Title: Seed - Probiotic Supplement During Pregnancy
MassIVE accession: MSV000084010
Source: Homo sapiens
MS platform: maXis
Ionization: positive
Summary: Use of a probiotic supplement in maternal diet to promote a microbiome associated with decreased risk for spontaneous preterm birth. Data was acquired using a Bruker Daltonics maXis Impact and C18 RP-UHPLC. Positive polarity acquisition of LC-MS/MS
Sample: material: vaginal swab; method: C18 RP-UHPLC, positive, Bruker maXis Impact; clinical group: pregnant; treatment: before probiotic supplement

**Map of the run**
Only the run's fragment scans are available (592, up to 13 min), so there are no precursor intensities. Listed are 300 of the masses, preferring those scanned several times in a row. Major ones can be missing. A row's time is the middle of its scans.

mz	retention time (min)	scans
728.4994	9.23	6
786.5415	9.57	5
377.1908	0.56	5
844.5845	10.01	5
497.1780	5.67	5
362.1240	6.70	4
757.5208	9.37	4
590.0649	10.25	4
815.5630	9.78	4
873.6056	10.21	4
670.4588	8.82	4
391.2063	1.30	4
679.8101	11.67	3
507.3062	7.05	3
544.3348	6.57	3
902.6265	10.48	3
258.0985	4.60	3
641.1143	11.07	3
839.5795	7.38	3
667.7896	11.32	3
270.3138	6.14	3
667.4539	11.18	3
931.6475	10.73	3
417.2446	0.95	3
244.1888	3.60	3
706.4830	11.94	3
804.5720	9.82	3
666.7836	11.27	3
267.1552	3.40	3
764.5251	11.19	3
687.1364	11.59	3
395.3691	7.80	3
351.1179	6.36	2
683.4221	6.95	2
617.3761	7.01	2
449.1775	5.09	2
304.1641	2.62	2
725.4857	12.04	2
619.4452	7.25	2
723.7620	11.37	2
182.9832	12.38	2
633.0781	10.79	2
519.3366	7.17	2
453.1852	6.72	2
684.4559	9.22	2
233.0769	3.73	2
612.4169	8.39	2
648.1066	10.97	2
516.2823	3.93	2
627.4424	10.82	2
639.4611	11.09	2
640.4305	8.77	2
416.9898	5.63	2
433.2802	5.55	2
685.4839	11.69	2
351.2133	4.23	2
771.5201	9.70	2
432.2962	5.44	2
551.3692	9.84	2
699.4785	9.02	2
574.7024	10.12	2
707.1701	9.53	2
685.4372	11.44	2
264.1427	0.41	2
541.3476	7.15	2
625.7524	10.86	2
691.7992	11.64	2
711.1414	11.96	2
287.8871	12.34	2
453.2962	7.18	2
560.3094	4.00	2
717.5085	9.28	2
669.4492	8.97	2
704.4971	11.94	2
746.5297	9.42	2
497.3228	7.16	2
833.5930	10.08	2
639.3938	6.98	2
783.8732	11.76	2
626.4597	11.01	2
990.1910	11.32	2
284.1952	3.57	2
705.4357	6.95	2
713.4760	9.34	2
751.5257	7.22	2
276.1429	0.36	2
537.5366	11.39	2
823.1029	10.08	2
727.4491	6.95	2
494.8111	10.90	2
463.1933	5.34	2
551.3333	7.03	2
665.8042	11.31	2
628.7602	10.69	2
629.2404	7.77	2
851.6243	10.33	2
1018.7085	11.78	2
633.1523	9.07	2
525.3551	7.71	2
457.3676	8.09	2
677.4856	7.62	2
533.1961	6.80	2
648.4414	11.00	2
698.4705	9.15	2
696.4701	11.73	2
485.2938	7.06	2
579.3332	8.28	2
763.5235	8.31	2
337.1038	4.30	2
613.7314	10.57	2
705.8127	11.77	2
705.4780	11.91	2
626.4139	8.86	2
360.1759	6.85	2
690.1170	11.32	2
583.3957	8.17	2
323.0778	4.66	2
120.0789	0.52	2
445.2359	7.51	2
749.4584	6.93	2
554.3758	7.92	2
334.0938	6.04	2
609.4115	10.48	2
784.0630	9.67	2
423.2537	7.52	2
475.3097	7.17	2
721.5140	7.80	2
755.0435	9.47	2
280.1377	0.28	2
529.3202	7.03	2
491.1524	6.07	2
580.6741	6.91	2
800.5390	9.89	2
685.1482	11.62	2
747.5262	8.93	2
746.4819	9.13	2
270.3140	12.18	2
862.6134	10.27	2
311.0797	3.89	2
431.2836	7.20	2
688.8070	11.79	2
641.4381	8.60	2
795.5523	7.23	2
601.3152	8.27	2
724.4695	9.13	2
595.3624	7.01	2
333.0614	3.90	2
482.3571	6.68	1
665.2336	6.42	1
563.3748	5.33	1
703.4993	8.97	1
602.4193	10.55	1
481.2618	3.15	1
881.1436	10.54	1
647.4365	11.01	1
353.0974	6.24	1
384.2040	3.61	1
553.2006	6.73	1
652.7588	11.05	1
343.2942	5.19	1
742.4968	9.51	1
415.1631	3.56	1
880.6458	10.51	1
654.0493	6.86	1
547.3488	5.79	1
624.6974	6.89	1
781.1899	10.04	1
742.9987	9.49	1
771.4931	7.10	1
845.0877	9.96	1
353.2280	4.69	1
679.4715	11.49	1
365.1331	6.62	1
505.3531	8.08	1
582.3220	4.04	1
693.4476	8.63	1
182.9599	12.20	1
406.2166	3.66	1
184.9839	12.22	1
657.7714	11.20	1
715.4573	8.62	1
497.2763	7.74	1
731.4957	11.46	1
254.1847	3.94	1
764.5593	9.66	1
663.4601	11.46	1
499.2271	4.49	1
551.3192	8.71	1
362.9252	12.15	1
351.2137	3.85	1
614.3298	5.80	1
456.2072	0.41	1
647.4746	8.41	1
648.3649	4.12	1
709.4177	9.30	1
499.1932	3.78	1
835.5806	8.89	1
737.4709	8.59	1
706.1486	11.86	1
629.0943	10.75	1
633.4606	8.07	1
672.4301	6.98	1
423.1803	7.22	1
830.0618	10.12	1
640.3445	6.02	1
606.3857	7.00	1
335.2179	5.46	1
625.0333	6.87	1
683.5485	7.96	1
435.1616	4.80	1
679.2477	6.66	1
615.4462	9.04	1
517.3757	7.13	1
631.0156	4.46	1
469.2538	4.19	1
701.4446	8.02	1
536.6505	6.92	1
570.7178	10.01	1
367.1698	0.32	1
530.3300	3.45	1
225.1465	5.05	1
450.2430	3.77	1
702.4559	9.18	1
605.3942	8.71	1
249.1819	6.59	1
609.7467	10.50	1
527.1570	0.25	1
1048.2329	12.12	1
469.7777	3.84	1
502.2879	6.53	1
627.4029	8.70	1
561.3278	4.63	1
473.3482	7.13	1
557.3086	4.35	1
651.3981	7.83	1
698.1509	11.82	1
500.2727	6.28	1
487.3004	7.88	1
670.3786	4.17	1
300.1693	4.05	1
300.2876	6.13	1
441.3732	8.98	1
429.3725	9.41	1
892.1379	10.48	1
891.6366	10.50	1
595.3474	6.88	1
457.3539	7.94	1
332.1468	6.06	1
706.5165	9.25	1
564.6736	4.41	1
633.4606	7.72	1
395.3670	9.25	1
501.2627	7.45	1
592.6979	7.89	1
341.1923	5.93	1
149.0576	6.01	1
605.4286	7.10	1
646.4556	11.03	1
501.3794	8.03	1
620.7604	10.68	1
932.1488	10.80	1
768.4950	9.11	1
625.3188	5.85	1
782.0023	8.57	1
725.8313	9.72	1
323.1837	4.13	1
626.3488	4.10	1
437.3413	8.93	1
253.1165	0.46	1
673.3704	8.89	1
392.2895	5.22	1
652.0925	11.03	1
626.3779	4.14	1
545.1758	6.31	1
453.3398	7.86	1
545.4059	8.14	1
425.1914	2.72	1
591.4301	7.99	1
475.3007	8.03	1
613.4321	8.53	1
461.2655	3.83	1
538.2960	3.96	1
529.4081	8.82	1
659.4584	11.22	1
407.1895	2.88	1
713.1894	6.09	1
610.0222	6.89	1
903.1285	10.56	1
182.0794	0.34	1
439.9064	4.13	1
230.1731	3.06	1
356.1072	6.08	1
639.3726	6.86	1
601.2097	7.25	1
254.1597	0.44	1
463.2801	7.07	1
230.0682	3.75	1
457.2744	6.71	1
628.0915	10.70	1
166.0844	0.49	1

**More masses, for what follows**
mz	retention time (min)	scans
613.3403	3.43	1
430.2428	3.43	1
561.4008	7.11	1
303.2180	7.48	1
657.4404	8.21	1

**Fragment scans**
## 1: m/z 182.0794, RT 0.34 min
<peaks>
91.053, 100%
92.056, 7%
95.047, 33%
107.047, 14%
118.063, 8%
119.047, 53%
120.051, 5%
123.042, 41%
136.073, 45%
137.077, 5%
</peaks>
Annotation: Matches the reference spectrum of Tyrosine. Formula C9H11NO3, ion [M+H]+, structure NC(Cc1ccc(O)cc1)C(=O)O. Isomers are not excluded. (Carboxylic acids and derivatives).
Peak assignments:
- 91.053 = C7H7+ benzyl/tropylium

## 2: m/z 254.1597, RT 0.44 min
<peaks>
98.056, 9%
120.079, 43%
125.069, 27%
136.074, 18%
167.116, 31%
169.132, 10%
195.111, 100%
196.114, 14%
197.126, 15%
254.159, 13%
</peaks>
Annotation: [M+H]+ of C11H19N5O2; a weak lead is Verpacamide A, NC(N)=NCCCC1NC(=O)C2CCCN2C1=O or something close to it. Likely class: Carboxylic acids and derivatives.

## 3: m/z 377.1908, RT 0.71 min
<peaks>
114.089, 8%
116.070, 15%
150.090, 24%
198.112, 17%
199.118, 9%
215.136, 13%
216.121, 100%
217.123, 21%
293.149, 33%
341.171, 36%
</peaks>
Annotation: Ion C16H29N2O8+, likely [M+H]+ of C16H28N2O8; structure open. Likely class: Carboxylic acids and derivatives.
Peak assignments:
- 116.070 = C5H10NO2+
- 150.090 = C9H12NO+
- 198.112 = C10H16NO3+
- 216.121 = C10H18NO4+
- 293.149 = C15H21N2O4+
- 341.171 = C16H25N2O6+ (2 H2O lost)
Possible structures for C16H28N2O8 [M+H]+ (probability):
- CC(C)C(NCC(=O)C(O)C(O)C(O)CO)C(=O)N1CCCC1C(=O)O (in silico) 14%
- other 86%

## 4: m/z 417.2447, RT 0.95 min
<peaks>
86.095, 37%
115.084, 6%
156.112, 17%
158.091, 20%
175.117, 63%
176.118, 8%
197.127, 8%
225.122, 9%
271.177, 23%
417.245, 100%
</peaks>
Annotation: Ion C17H33N6O6+, likely [M+H]+ of C17H32N6O6; structure open. Likely class: Polypeptides.
Peak assignments:
- 86.095 = C5H12N+
- 175.117 = C6H15N4O2+
- 271.177 = C12H23N4O3+
- 417.245 = C17H33N6O6+ (precursor)

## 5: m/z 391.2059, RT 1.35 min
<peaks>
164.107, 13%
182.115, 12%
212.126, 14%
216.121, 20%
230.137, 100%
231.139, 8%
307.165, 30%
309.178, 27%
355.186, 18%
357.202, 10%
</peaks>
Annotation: Ion C17H31N2O8+, likely [M+H]+ of C17H30N2O8; structure open. Likely class: Carboxylic acids and derivatives.
Peak assignments:
- 164.107 = C10H14NO+
- 212.126 = C11H18NO3+
- 216.121 = C10H18NO4+
- 230.137 = C11H20NO4+
- 307.165 = C16H23N2O4+
- 355.186 = C17H27N2O6+ (2 H2O lost)
Possible structures for C17H30N2O8 [M+H]+ (probability):
- CC(C)CC(NCC(=O)C(O)C(O)C(O)CO)C(=O)N1CCCC1C(=O)O (in silico) 12%
- CCC(C)C(NCC(=O)C(O)C(O)C(O)CO)C(=O)N1CCCC1C(=O)O (in silico) 4%
- other 84%

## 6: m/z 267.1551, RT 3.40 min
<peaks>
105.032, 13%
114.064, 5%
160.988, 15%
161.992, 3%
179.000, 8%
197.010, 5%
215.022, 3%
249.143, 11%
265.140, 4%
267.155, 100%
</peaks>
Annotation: Ion C13H24NaO4+, likely [M+Na]+ of C13H24O4; structure open.

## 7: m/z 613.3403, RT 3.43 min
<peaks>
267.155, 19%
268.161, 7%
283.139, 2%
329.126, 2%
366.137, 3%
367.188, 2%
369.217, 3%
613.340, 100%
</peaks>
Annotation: Tentatively HO-PEG13-OH, OCCOCCOCCOCCOCCOCCOCCOCCOCCOCCOCCOCCOCCO (C26H54O14, [M+Na]+). Likely class: Organooxygen compounds. Another ion of the same compound would help confirm this.
Peak assignments:
- 283.139 = C11H23O8+
- 329.126 = C15H21O8+
- 369.217 = C16H33O9+
- 613.340 = C26H54NaO14+ (precursor)

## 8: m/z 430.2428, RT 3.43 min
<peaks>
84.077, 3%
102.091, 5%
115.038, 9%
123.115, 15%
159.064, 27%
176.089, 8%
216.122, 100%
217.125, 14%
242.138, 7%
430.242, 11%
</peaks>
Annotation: Likely COC(=O)CCC(=O)OCCN1C(C)(C)CC(OC(=O)CCC(=O)OC)CC1(C)C (C21H35NO8, [M+H]+). Likely class: Carboxylic acids and derivatives.
Peak assignments:
- 102.091 = C5H12NO+
- 115.038 = C5H7O3+ (piece *C(=O)CCC(=O)OC)
- 159.064 = C7H11O4+ (piece *CCOC(=O)CCC(=O)OC)
- 216.122 = C10H18NO4+
- 242.138 = C12H20NO4+
- 430.242 = C21H36NO8+ (precursor)
Possible structures for C21H35NO8 [M+H]+ (probability):
- COC(=O)CCC(=O)OCCN1C(C)(C)CC(OC(=O)CCC(=O)OC)CC1(C)C 78%
- other 22%

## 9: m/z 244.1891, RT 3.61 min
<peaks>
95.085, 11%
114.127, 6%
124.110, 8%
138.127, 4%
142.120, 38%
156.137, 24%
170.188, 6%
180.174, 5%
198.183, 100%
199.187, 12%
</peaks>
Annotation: Ion C13H26NO3+, likely [M+H]+ of C13H25NO3; structure open. Likely class: Carboxylic acids and derivatives.
Peak assignments:
- 95.085 = C7H11+
- 114.127 = C7H16N+
- 138.127 = C9H16N+
- 180.174 = C12H22N+ (CH2O2 + H2O lost)
- 198.183 = C12H24NO+ (CH2O2 lost)

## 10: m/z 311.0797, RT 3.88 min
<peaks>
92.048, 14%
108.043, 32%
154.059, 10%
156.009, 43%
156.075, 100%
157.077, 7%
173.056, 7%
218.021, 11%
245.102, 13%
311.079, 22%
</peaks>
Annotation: Likely Sulfadimethoxine, COc1cc(NS(=O)(=O)c2ccc(N)cc2)nc(OC)n1 (C12H14N4O4S, [M+H]+). Likely class: Benzene and substituted derivatives.
Peak assignments:
- 92.048 = C6H6N+ (piece *c1ccc(N)cc1)
- 173.056 = C6H9N2O4+
- 245.102 = C12H13N4O2+ (H2O2S lost)
- 311.079 = C12H15N4O4S+ (precursor)
Possible structures for C12H14N4O4S [M+H]+ (probability):
- Sulfadimethoxine, COc1cc(NS(=O)(=O)c2ccc(N)cc2)nc(OC)n1 79%
- sulphamoprine, COc1cc(OC)nc(NS(=O)(=O)c2ccc(N)cc2)n1 9%
- Sulfadoxine, COc1ncnc(NS(=O)(=O)c2ccc(N)cc2)c1OC 5%
- other 7%

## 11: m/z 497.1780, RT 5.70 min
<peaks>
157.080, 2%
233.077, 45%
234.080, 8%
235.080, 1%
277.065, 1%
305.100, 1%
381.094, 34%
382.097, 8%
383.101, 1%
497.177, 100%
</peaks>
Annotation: Ion C25H30NaO9+, likely [M+Na]+ of C25H30O9; structure open. Likely class: Benzene and substituted derivatives.
Peak assignments:
- 233.077 = C11H14NaO4+
- 381.094 = C19H18NaO7+
- 497.177 = C25H30NaO9+ (precursor)

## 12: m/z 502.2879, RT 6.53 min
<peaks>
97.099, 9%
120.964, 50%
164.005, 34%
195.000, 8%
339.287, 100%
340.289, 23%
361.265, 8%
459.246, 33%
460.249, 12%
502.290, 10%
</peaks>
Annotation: Probably LPE 18:1, C23H46NO7P, as [M+Na]+. Another ion of the same compound would help confirm this.
Peak assignments:
- 459.246 = C21H41NaO7P+ (C2H5N lost)
- 502.290 = C23H46NNaO7P+ (precursor)

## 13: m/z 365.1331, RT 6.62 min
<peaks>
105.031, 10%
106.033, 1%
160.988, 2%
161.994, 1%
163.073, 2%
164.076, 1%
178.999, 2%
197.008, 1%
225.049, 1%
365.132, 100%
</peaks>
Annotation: [M+Na]+ of C20H22O5; a weak lead is Di(propylene glycol) dibenzoate, CC(COCC(C)OC(=O)c1ccccc1)OC(=O)c1ccccc1 or something close to it. A better scan would help confirm this.
Peak assignments:
- 105.031 = C5H6NaO+
- 163.073 = C8H12NaO2+
Possible structures for C20H22O5 [M+Na]+ (probability):
- Di(propylene glycol) dibenzoate, CC(COCC(C)OC(=O)c1ccccc1)OC(=O)c1ccccc1 33%
- 2-(2-benzoyloxypropoxy)propyl benzoate, CC(COC(=O)c1ccccc1)OCC(C)OC(=O)c1ccccc1 8%
- other 59%

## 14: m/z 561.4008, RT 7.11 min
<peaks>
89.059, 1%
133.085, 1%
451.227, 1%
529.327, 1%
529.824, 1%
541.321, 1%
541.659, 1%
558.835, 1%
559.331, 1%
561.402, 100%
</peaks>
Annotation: [M+Na]+ of C28H58O9; a weak lead is Octaethylene glycol monododecyl ether, CCCCCCCCCCCCOCCOCCOCCOCCOCCOCCOCCOCCO or something close to it.

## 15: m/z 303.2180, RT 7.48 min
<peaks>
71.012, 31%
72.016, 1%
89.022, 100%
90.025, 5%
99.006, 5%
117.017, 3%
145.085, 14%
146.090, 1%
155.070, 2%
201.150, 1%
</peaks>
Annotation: Tentatively dibutyl 2-butoxybutanedioate, CCCCOC(=O)CC(OCCCC)C(=O)OCCCC (C16H30O5, [M+H]+).
Peak assignments:
- 71.012 = C3H3O2+
- 89.022 = C3H5O3+
- 145.085 = C7H13O3+
Possible structures for C16H30O5 [M+H]+ (probability):
- dibutyl 2-butoxybutanedioate, CCCCOC(=O)CC(OCCCC)C(=O)OCCCC 58%
- bis(2-methylpropyl) 2-(2-methylpropoxy)butanedioate, CC(C)COC(=O)CC(OCC(C)C)C(=O)OCC(C)C 9%
- other 33%

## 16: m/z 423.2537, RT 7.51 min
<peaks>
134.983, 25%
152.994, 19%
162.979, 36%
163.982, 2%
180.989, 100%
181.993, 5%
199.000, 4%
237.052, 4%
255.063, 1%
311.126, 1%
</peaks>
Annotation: Tentatively dibutyl 2-dibutoxyphosphorylbutanedioate, CCCCOC(=O)CC(C(=O)OCCCC)P(=O)(OCCCC)OCCCC (C20H39O7P, [M+H]+). Likely class: Organic phosphonic acids and derivatives.
Peak assignments:
- 134.983 = C3H4O4P+
- 152.994 = C3H6O5P+
- 162.979 = C4H4O5P+
- 180.989 = C4H6O6P+
- 237.052 = C8H14O6P+
Possible structures for C20H39O7P [M+H]+ (probability):
- dibutyl 2-dibutoxyphosphorylbutanedioate, CCCCOC(=O)CC(C(=O)OCCCC)P(=O)(OCCCC)OCCCC 64%
- other 36%

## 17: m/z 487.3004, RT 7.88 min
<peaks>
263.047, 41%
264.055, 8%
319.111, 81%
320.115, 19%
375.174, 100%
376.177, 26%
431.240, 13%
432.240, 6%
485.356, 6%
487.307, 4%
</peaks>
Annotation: Tentatively CC(C)(C)c1cc2c(c(C(C)(C)C)c1)OP(=O)(O)Oc1c(cc(C(C)(C)C)cc1C(C)(C)C)C2 (C29H43O4P, [M+H]+). Likely class: Organic phosphoric acids and derivatives.
Peak assignments:
- 319.111 = C17H20O4P+
- 375.174 = C21H28O4P+
- 431.240 = C25H36O4P+ (C4H8 lost)
Possible structures for C29H43O4P [M+H]+ (probability):
- CC(C)(C)c1cc2c(c(C(C)(C)C)c1)OP(=O)(O)Oc1c(cc(C(C)(C)C)cc1C(C)(C)C)C2 58%
- other 42%

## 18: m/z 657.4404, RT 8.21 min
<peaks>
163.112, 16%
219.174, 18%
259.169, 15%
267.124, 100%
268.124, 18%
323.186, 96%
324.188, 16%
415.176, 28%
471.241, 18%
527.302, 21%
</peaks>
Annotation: Tentatively CC(C)(C)c1cc(CCC(=O)OCC(CO)(CO)COC(=O)CCc2cc(C(C)(C)C)c(O)c(C(C)(C)C)c2)cc(C(C)(C)C)c1O (C39H60O8, [M+H]+). Likely class: Benzene and substituted derivatives.
Peak assignments:
- 163.112 = C11H15O+
- 219.174 = C15H23O+
- 259.169 = C17H23O2+
- 267.124 = C14H19O5+
- 323.186 = C18H27O5+
- 415.176 = C23H27O7+
- 471.241 = C27H35O7+
- 527.302 = C31H43O7+
Possible structures for C39H60O8 [M+H]+ (probability):
- CC(C)(C)c1cc(CCC(=O)OCC(CO)(CO)COC(=O)CCc2cc(C(C)(C)C)c(O)c(C(C)(C)C)c2)cc(C(C)(C)C)c1O 65%
- CC(C)(C)c1cc(CCC(=O)OCC(C)(COC(=O)CCc2cc(C(C)(C)C)c(O)c(C(C)(C)C)c2)C(O)O)cc(C(C)(C)C)c1O 7%
- other 28%

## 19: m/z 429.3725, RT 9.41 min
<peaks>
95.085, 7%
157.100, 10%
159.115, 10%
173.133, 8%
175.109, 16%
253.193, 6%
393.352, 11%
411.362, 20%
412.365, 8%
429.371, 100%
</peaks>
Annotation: [M+H]+ of C29H48O2; a weak lead is CCC(CCC(C)C1CCC2C3C(=O)C=C4CC(O)CCC4(C)C3CCC12C)C(C)C or something close to it. Likely class: Steroids and steroid derivatives.
Peak assignments:
- 95.085 = C7H11+
- 157.100 = C12H13+
- 173.133 = C13H17+
- 393.352 = C29H45+ (2 H2O lost)
- 411.362 = C29H47O+ (H2O lost)
- 429.371 = C29H49O2+ (precursor)
Possible structures for C29H48O2 [M+H]+ (probability):
- CCC(CCC(C)C1CCC2C3C(=O)C=C4CC(O)CCC4(C)C3CCC12C)C(C)C 24%
- 6alpha-hydroxystigmast-4-en-3-one, CCC(CCC(C)C1CCC2C3CC(O)C4=CC(=O)CCC4(C)C3CCC12C)C(C)C 10%
- CCC(CCC(C)C1CCC2C3C(C=O)=C4CC(O)CCC4(C)C3CCC12C)C(C)C 5%
- other 61%

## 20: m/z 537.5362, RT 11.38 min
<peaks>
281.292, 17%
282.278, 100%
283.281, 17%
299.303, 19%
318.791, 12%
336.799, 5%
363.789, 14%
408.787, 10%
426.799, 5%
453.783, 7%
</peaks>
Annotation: [M+H]+ of C34H68N2O2; a weak lead is N-[2-(hexadecanoylamino)ethyl]hexadecanamide, CCCCCCCCCCCCCCCC(=O)NCCNC(=O)CCCCCCCCCCCCCCC or something close to it. Likely class: Fatty Acyls.
Peak assignments:
- 282.278 = C18H36NO+
- 299.303 = C18H39N2O+

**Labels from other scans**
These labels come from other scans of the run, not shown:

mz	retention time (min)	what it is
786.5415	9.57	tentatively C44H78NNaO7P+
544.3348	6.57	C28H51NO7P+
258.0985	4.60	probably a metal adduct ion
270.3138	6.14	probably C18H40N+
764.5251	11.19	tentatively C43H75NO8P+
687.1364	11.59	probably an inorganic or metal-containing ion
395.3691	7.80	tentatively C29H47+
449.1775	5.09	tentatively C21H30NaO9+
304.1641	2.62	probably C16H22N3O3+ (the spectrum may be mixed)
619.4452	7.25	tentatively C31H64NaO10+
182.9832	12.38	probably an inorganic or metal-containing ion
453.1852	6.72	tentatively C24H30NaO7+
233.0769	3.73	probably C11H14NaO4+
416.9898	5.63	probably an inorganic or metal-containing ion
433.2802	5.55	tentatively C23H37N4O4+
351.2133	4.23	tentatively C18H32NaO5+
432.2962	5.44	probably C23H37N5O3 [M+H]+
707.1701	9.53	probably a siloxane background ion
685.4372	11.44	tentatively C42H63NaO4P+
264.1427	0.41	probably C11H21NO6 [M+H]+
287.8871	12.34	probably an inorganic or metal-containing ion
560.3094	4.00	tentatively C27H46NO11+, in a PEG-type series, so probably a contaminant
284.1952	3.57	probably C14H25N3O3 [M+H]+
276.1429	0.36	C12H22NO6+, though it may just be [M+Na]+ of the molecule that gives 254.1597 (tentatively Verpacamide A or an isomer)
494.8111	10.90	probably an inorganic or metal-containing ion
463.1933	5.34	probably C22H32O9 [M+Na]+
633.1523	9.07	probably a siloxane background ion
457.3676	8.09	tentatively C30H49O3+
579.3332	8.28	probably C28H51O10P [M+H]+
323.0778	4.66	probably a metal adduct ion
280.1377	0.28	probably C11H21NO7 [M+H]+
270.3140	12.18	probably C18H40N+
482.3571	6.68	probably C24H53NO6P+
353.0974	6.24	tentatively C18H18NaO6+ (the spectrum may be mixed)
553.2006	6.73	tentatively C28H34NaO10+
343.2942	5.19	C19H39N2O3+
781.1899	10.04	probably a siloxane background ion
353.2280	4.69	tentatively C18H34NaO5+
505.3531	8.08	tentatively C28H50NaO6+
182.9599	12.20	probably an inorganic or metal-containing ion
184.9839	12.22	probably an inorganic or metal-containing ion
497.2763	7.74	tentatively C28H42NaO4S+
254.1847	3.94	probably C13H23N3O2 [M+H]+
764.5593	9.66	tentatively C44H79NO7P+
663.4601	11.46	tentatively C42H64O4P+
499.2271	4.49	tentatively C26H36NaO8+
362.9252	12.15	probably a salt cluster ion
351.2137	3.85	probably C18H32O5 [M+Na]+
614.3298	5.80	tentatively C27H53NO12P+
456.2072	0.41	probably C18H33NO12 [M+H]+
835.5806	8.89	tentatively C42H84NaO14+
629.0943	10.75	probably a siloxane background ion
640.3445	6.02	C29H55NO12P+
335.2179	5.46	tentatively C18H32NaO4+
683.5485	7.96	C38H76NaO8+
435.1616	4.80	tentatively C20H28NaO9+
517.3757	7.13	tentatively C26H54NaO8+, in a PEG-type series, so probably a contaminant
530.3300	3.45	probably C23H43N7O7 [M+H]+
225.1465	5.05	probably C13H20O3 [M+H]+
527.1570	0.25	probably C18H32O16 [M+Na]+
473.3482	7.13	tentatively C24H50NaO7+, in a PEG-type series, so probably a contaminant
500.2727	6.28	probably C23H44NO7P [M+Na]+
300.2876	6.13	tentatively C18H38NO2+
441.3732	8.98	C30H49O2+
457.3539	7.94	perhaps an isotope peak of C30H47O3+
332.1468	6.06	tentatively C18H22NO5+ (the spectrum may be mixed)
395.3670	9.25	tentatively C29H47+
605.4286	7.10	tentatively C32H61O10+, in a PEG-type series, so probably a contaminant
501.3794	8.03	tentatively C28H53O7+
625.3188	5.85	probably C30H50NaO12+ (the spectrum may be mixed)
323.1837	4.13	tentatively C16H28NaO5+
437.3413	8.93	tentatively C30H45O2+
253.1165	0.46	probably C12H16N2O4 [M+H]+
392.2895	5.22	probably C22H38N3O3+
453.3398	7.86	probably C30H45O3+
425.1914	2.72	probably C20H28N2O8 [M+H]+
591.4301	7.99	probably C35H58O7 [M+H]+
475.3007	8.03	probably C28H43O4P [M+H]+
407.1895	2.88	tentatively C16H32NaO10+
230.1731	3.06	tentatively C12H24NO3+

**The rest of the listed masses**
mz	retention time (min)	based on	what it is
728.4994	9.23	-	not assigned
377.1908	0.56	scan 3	probably C16H28N2O8 [M+H]+
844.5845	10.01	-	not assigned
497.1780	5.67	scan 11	probably C25H30O9 [M+Na]+
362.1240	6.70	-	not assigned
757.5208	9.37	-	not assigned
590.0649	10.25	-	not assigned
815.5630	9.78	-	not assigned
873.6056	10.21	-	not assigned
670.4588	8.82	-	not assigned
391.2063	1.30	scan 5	probably C17H30N2O8 [M+H]+
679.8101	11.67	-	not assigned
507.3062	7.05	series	likely an ethoxylated polymer, one of a series 44.026 Da apart in neutral mass
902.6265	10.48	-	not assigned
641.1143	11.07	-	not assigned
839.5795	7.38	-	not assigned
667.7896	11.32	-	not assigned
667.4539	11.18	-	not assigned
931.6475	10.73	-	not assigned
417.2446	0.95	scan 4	probably C17H32N6O6 [M+H]+
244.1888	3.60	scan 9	probably C13H25NO3 [M+H]+
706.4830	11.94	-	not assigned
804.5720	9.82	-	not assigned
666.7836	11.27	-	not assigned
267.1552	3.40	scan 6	probably C13H24O4 [M+Na]+
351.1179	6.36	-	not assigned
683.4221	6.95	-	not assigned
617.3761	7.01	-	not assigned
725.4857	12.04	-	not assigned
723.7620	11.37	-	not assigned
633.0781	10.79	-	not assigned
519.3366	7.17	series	likely an ethoxylated polymer, one of a series 44.026 Da apart in neutral mass
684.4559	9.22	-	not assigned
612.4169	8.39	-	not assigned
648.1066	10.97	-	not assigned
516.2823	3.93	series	likely an ethoxylated polymer, one of a series 44.026 Da apart in neutral mass
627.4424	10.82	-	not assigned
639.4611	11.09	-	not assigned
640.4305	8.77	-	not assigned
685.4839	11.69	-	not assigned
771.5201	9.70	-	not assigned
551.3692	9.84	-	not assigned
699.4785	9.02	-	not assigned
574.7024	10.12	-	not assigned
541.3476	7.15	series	likely an ethoxylated polymer, one of a series 44.026 Da apart in neutral mass
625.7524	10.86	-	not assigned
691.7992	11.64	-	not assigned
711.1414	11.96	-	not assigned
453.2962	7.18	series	likely an ethoxylated polymer, one of a series 44.026 Da apart in neutral mass
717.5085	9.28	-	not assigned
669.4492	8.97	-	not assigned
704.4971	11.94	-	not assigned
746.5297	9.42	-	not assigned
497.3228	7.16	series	likely an ethoxylated polymer, one of a series 44.026 Da apart in neutral mass
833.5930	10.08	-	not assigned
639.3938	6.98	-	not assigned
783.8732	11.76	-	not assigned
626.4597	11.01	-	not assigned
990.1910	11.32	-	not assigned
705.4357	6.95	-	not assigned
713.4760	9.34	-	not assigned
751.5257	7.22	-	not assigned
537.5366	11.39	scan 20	tentatively N-[2-(hexadecanoylamino)ethyl]hexadecanamide or an isomer, C34H68N2O2 [M+H]+, usually a lab contaminant
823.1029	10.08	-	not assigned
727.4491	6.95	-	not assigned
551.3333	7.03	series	likely an ethoxylated polymer, one of a series 44.026 Da apart in neutral mass
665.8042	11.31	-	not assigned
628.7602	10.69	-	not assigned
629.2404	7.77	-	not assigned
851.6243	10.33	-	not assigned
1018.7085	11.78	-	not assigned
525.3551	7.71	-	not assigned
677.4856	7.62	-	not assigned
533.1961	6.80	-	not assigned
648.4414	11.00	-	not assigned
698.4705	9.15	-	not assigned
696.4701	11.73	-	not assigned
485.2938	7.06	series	likely an ethoxylated polymer, one of a series 44.026 Da apart in neutral mass
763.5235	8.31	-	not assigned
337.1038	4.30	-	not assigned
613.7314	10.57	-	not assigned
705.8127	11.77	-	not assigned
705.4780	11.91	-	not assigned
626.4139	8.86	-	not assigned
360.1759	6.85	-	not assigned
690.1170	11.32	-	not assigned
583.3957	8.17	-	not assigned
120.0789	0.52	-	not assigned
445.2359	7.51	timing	probably [M+Na]+ of the molecule that gives 423.2537 (tentatively dibutyl 2-dibutoxyphosphorylbutanedioate), usually a lab contaminant
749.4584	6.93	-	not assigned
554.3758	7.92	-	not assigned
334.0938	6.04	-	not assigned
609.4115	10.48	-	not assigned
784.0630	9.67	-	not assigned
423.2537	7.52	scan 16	tentatively dibutyl 2-dibutoxyphosphorylbutanedioate, C20H39O7P [M+H]+, usually a lab contaminant
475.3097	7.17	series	likely an ethoxylated polymer, one of a series 44.026 Da apart in neutral mass
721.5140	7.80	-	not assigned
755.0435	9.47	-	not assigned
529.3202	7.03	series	likely an ethoxylated polymer, one of a series 44.026 Da apart in neutral mass
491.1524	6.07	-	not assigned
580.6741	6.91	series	likely an ethoxylated polymer, one of a series 44.026 Da apart in neutral mass
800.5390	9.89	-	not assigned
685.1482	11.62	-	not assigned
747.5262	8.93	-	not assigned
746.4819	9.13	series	likely an ethoxylated polymer, one of a series 44.026 Da apart in neutral mass
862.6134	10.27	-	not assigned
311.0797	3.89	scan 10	likely Sulfadimethoxine, C12H14N4O4S [M+H]+, often an added standard
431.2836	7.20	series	likely an ethoxylated polymer, one of a series 44.026 Da apart in neutral mass
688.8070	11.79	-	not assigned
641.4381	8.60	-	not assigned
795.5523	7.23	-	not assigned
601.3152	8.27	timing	probably [M+Na]+ of the molecule that gives 579.3332 (C28H51O10P)
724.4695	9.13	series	likely an ethoxylated polymer, one of a series 44.026 Da apart in neutral mass
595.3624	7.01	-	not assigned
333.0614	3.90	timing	probably [M+Na]+ of the molecule that gives 311.0797 (likely Sulfadimethoxine), often an added standard
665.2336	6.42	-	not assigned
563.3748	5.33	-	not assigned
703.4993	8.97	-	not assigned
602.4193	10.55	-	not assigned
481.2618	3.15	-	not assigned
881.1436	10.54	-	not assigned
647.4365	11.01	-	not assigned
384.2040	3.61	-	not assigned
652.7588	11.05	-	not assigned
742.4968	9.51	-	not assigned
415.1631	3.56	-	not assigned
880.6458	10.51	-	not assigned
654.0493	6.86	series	likely an ethoxylated polymer, one of a series 44.026 Da apart in neutral mass
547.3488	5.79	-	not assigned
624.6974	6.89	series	likely an ethoxylated polymer, one of a series 44.026 Da apart in neutral mass
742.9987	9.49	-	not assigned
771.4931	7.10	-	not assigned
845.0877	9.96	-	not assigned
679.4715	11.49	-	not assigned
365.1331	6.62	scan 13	tentatively Di(propylene glycol) dibenzoate or an isomer, C20H22O5 [M+Na]+, usually a lab contaminant
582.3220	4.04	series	likely an ethoxylated polymer, one of a series 44.026 Da apart in neutral mass
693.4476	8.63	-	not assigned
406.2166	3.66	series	likely an ethoxylated polymer, one of a series 44.026 Da apart in neutral mass
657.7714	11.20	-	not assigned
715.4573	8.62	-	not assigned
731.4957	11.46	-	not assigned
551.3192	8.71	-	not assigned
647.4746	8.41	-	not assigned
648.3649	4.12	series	likely an ethoxylated polymer, one of a series 44.026 Da apart in neutral mass
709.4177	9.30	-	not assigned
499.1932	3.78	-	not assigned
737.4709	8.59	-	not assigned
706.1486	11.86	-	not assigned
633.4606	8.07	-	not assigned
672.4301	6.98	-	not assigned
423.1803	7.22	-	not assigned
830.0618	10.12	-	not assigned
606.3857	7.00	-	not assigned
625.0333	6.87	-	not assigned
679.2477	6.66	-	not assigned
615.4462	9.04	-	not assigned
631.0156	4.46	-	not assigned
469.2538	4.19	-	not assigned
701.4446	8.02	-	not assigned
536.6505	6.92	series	likely an ethoxylated polymer, one of a series 44.026 Da apart in neutral mass
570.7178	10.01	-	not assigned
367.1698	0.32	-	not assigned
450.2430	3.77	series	likely an ethoxylated polymer, one of a series 44.026 Da apart in neutral mass
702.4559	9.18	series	likely an ethoxylated polymer, one of a series 44.026 Da apart in neutral mass
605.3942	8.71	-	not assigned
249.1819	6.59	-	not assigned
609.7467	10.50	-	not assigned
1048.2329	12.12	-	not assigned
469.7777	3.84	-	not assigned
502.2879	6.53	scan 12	likely LPE 18:1, C23H46NO7P [M+Na]+
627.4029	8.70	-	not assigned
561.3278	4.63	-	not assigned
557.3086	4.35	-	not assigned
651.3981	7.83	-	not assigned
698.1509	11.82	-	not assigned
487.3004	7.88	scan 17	tentatively CC(C)(C)c1cc2c(c(C(C)(C)C)c1)OP(=O)(O)Oc1c(cc(C(C)(C)C)cc1C(C)(C)C)C2, C29H43O4P [M+H]+, usually a lab contaminant
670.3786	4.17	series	likely an ethoxylated polymer, one of a series 44.026 Da apart in neutral mass
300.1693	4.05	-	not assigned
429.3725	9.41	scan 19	tentatively CCC(CCC(C)C1CCC2C3C(=O)C=C4CC(O)CCC4(C)C3CCC12C)C(C)C or an isomer, C29H48O2 [M+H]+
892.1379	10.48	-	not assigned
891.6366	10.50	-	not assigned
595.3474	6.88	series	likely an ethoxylated polymer, one of a series 44.026 Da apart in neutral mass
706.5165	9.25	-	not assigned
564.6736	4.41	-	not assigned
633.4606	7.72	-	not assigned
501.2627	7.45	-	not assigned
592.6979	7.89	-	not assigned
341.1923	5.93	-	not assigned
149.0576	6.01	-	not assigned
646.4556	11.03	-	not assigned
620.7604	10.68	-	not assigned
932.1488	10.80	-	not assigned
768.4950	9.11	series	likely an ethoxylated polymer, one of a series 44.026 Da apart in neutral mass
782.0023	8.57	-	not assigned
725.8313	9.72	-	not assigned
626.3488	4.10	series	likely an ethoxylated polymer, one of a series 44.026 Da apart in neutral mass
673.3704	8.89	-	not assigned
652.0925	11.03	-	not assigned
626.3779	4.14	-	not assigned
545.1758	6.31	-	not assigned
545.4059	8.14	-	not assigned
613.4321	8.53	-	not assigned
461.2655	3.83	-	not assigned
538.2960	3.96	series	likely an ethoxylated polymer, one of a series 44.026 Da apart in neutral mass
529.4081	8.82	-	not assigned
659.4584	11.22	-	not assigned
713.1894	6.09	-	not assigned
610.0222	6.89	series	likely an ethoxylated polymer, one of a series 44.026 Da apart in neutral mass
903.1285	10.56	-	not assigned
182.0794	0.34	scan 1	putatively Tyrosine, C9H11NO3 [M+H]+
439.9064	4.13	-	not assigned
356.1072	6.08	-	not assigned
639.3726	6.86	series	likely an ethoxylated polymer, one of a series 44.026 Da apart in neutral mass
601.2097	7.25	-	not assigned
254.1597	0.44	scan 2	tentatively Verpacamide A or an isomer, C11H19N5O2 [M+H]+
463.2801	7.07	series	likely an ethoxylated polymer, one of a series 44.026 Da apart in neutral mass
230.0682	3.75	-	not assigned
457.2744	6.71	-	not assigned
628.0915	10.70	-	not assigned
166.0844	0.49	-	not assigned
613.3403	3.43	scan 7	tentatively HO-PEG13-OH, C26H54O14 [M+Na]+, usually a lab contaminant
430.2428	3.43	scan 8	likely COC(=O)CCC(=O)OCCN1C(C)(C)CC(OC(=O)CCC(=O)OC)CC1(C)C, C21H35NO8 [M+H]+, usually a lab contaminant
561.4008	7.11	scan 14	tentatively Octaethylene glycol monododecyl ether or an isomer, C28H58O9 [M+Na]+, usually a lab contaminant
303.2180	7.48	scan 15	tentatively dibutyl 2-butoxybutanedioate, C16H30O5 [M+H]+, usually a lab contaminant
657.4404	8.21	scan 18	tentatively CC(C)(C)c1cc(CCC(=O)OCC(CO)(CO)COC(=O)CCc2cc(C(C)(C)C)c(O)c(C(C)(C)C)c2)cc(C(C)(C)C)c1O, C39H60O8 [M+H]+, usually a lab contaminant

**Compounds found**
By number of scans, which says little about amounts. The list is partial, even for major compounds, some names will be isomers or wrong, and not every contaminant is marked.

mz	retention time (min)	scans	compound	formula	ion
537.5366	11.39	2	tentatively N-[2-(hexadecanoylamino)ethyl]hexadecanamide or an isomer, usually a lab contaminant	C34H68N2O2	[M+H]+
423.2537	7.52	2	tentatively dibutyl 2-dibutoxyphosphorylbutanedioate, usually a lab contaminant	C20H39O7P	[M+H]+
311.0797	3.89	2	likely Sulfadimethoxine, often an added standard	C12H14N4O4S	[M+H]+
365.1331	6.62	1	tentatively Di(propylene glycol) dibenzoate or an isomer, usually a lab contaminant	C20H22O5	[M+Na]+
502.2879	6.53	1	likely LPE 18:1	C23H46NO7P	[M+Na]+
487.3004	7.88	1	tentatively CC(C)(C)c1cc2c(c(C(C)(C)C)c1)OP(=O)(O)Oc1c(cc(C(C)(C)C)cc1C(C)(C)C)C2, usually a lab contaminant	C29H43O4P	[M+H]+
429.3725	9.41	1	tentatively CCC(CCC(C)C1CCC2C3C(=O)C=C4CC(O)CCC4(C)C3CCC12C)C(C)C or an isomer	C29H48O2	[M+H]+
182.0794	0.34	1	putatively Tyrosine	C9H11NO3	[M+H]+
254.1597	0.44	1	tentatively Verpacamide A or an isomer	C11H19N5O2	[M+H]+
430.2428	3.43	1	likely COC(=O)CCC(=O)OCCN1C(C)(C)CC(OC(=O)CCC(=O)OC)CC1(C)C, usually a lab contaminant	C21H35NO8	[M+H]+
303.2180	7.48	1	tentatively dibutyl 2-butoxybutanedioate, usually a lab contaminant	C16H30O5	[M+H]+
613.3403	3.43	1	tentatively HO-PEG13-OH, usually a lab contaminant	C26H54O14	[M+Na]+
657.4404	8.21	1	tentatively CC(C)(C)c1cc(CCC(=O)OCC(CO)(CO)COC(=O)CCc2cc(C(C)(C)C)c(O)c(C(C)(C)C)c2)cc(C(C)(C)C)c1O, usually a lab contaminant	C39H60O8	[M+H]+
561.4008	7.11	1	tentatively Octaethylene glycol monododecyl ether or an isomer, usually a lab contaminant	C28H58O9	[M+Na]+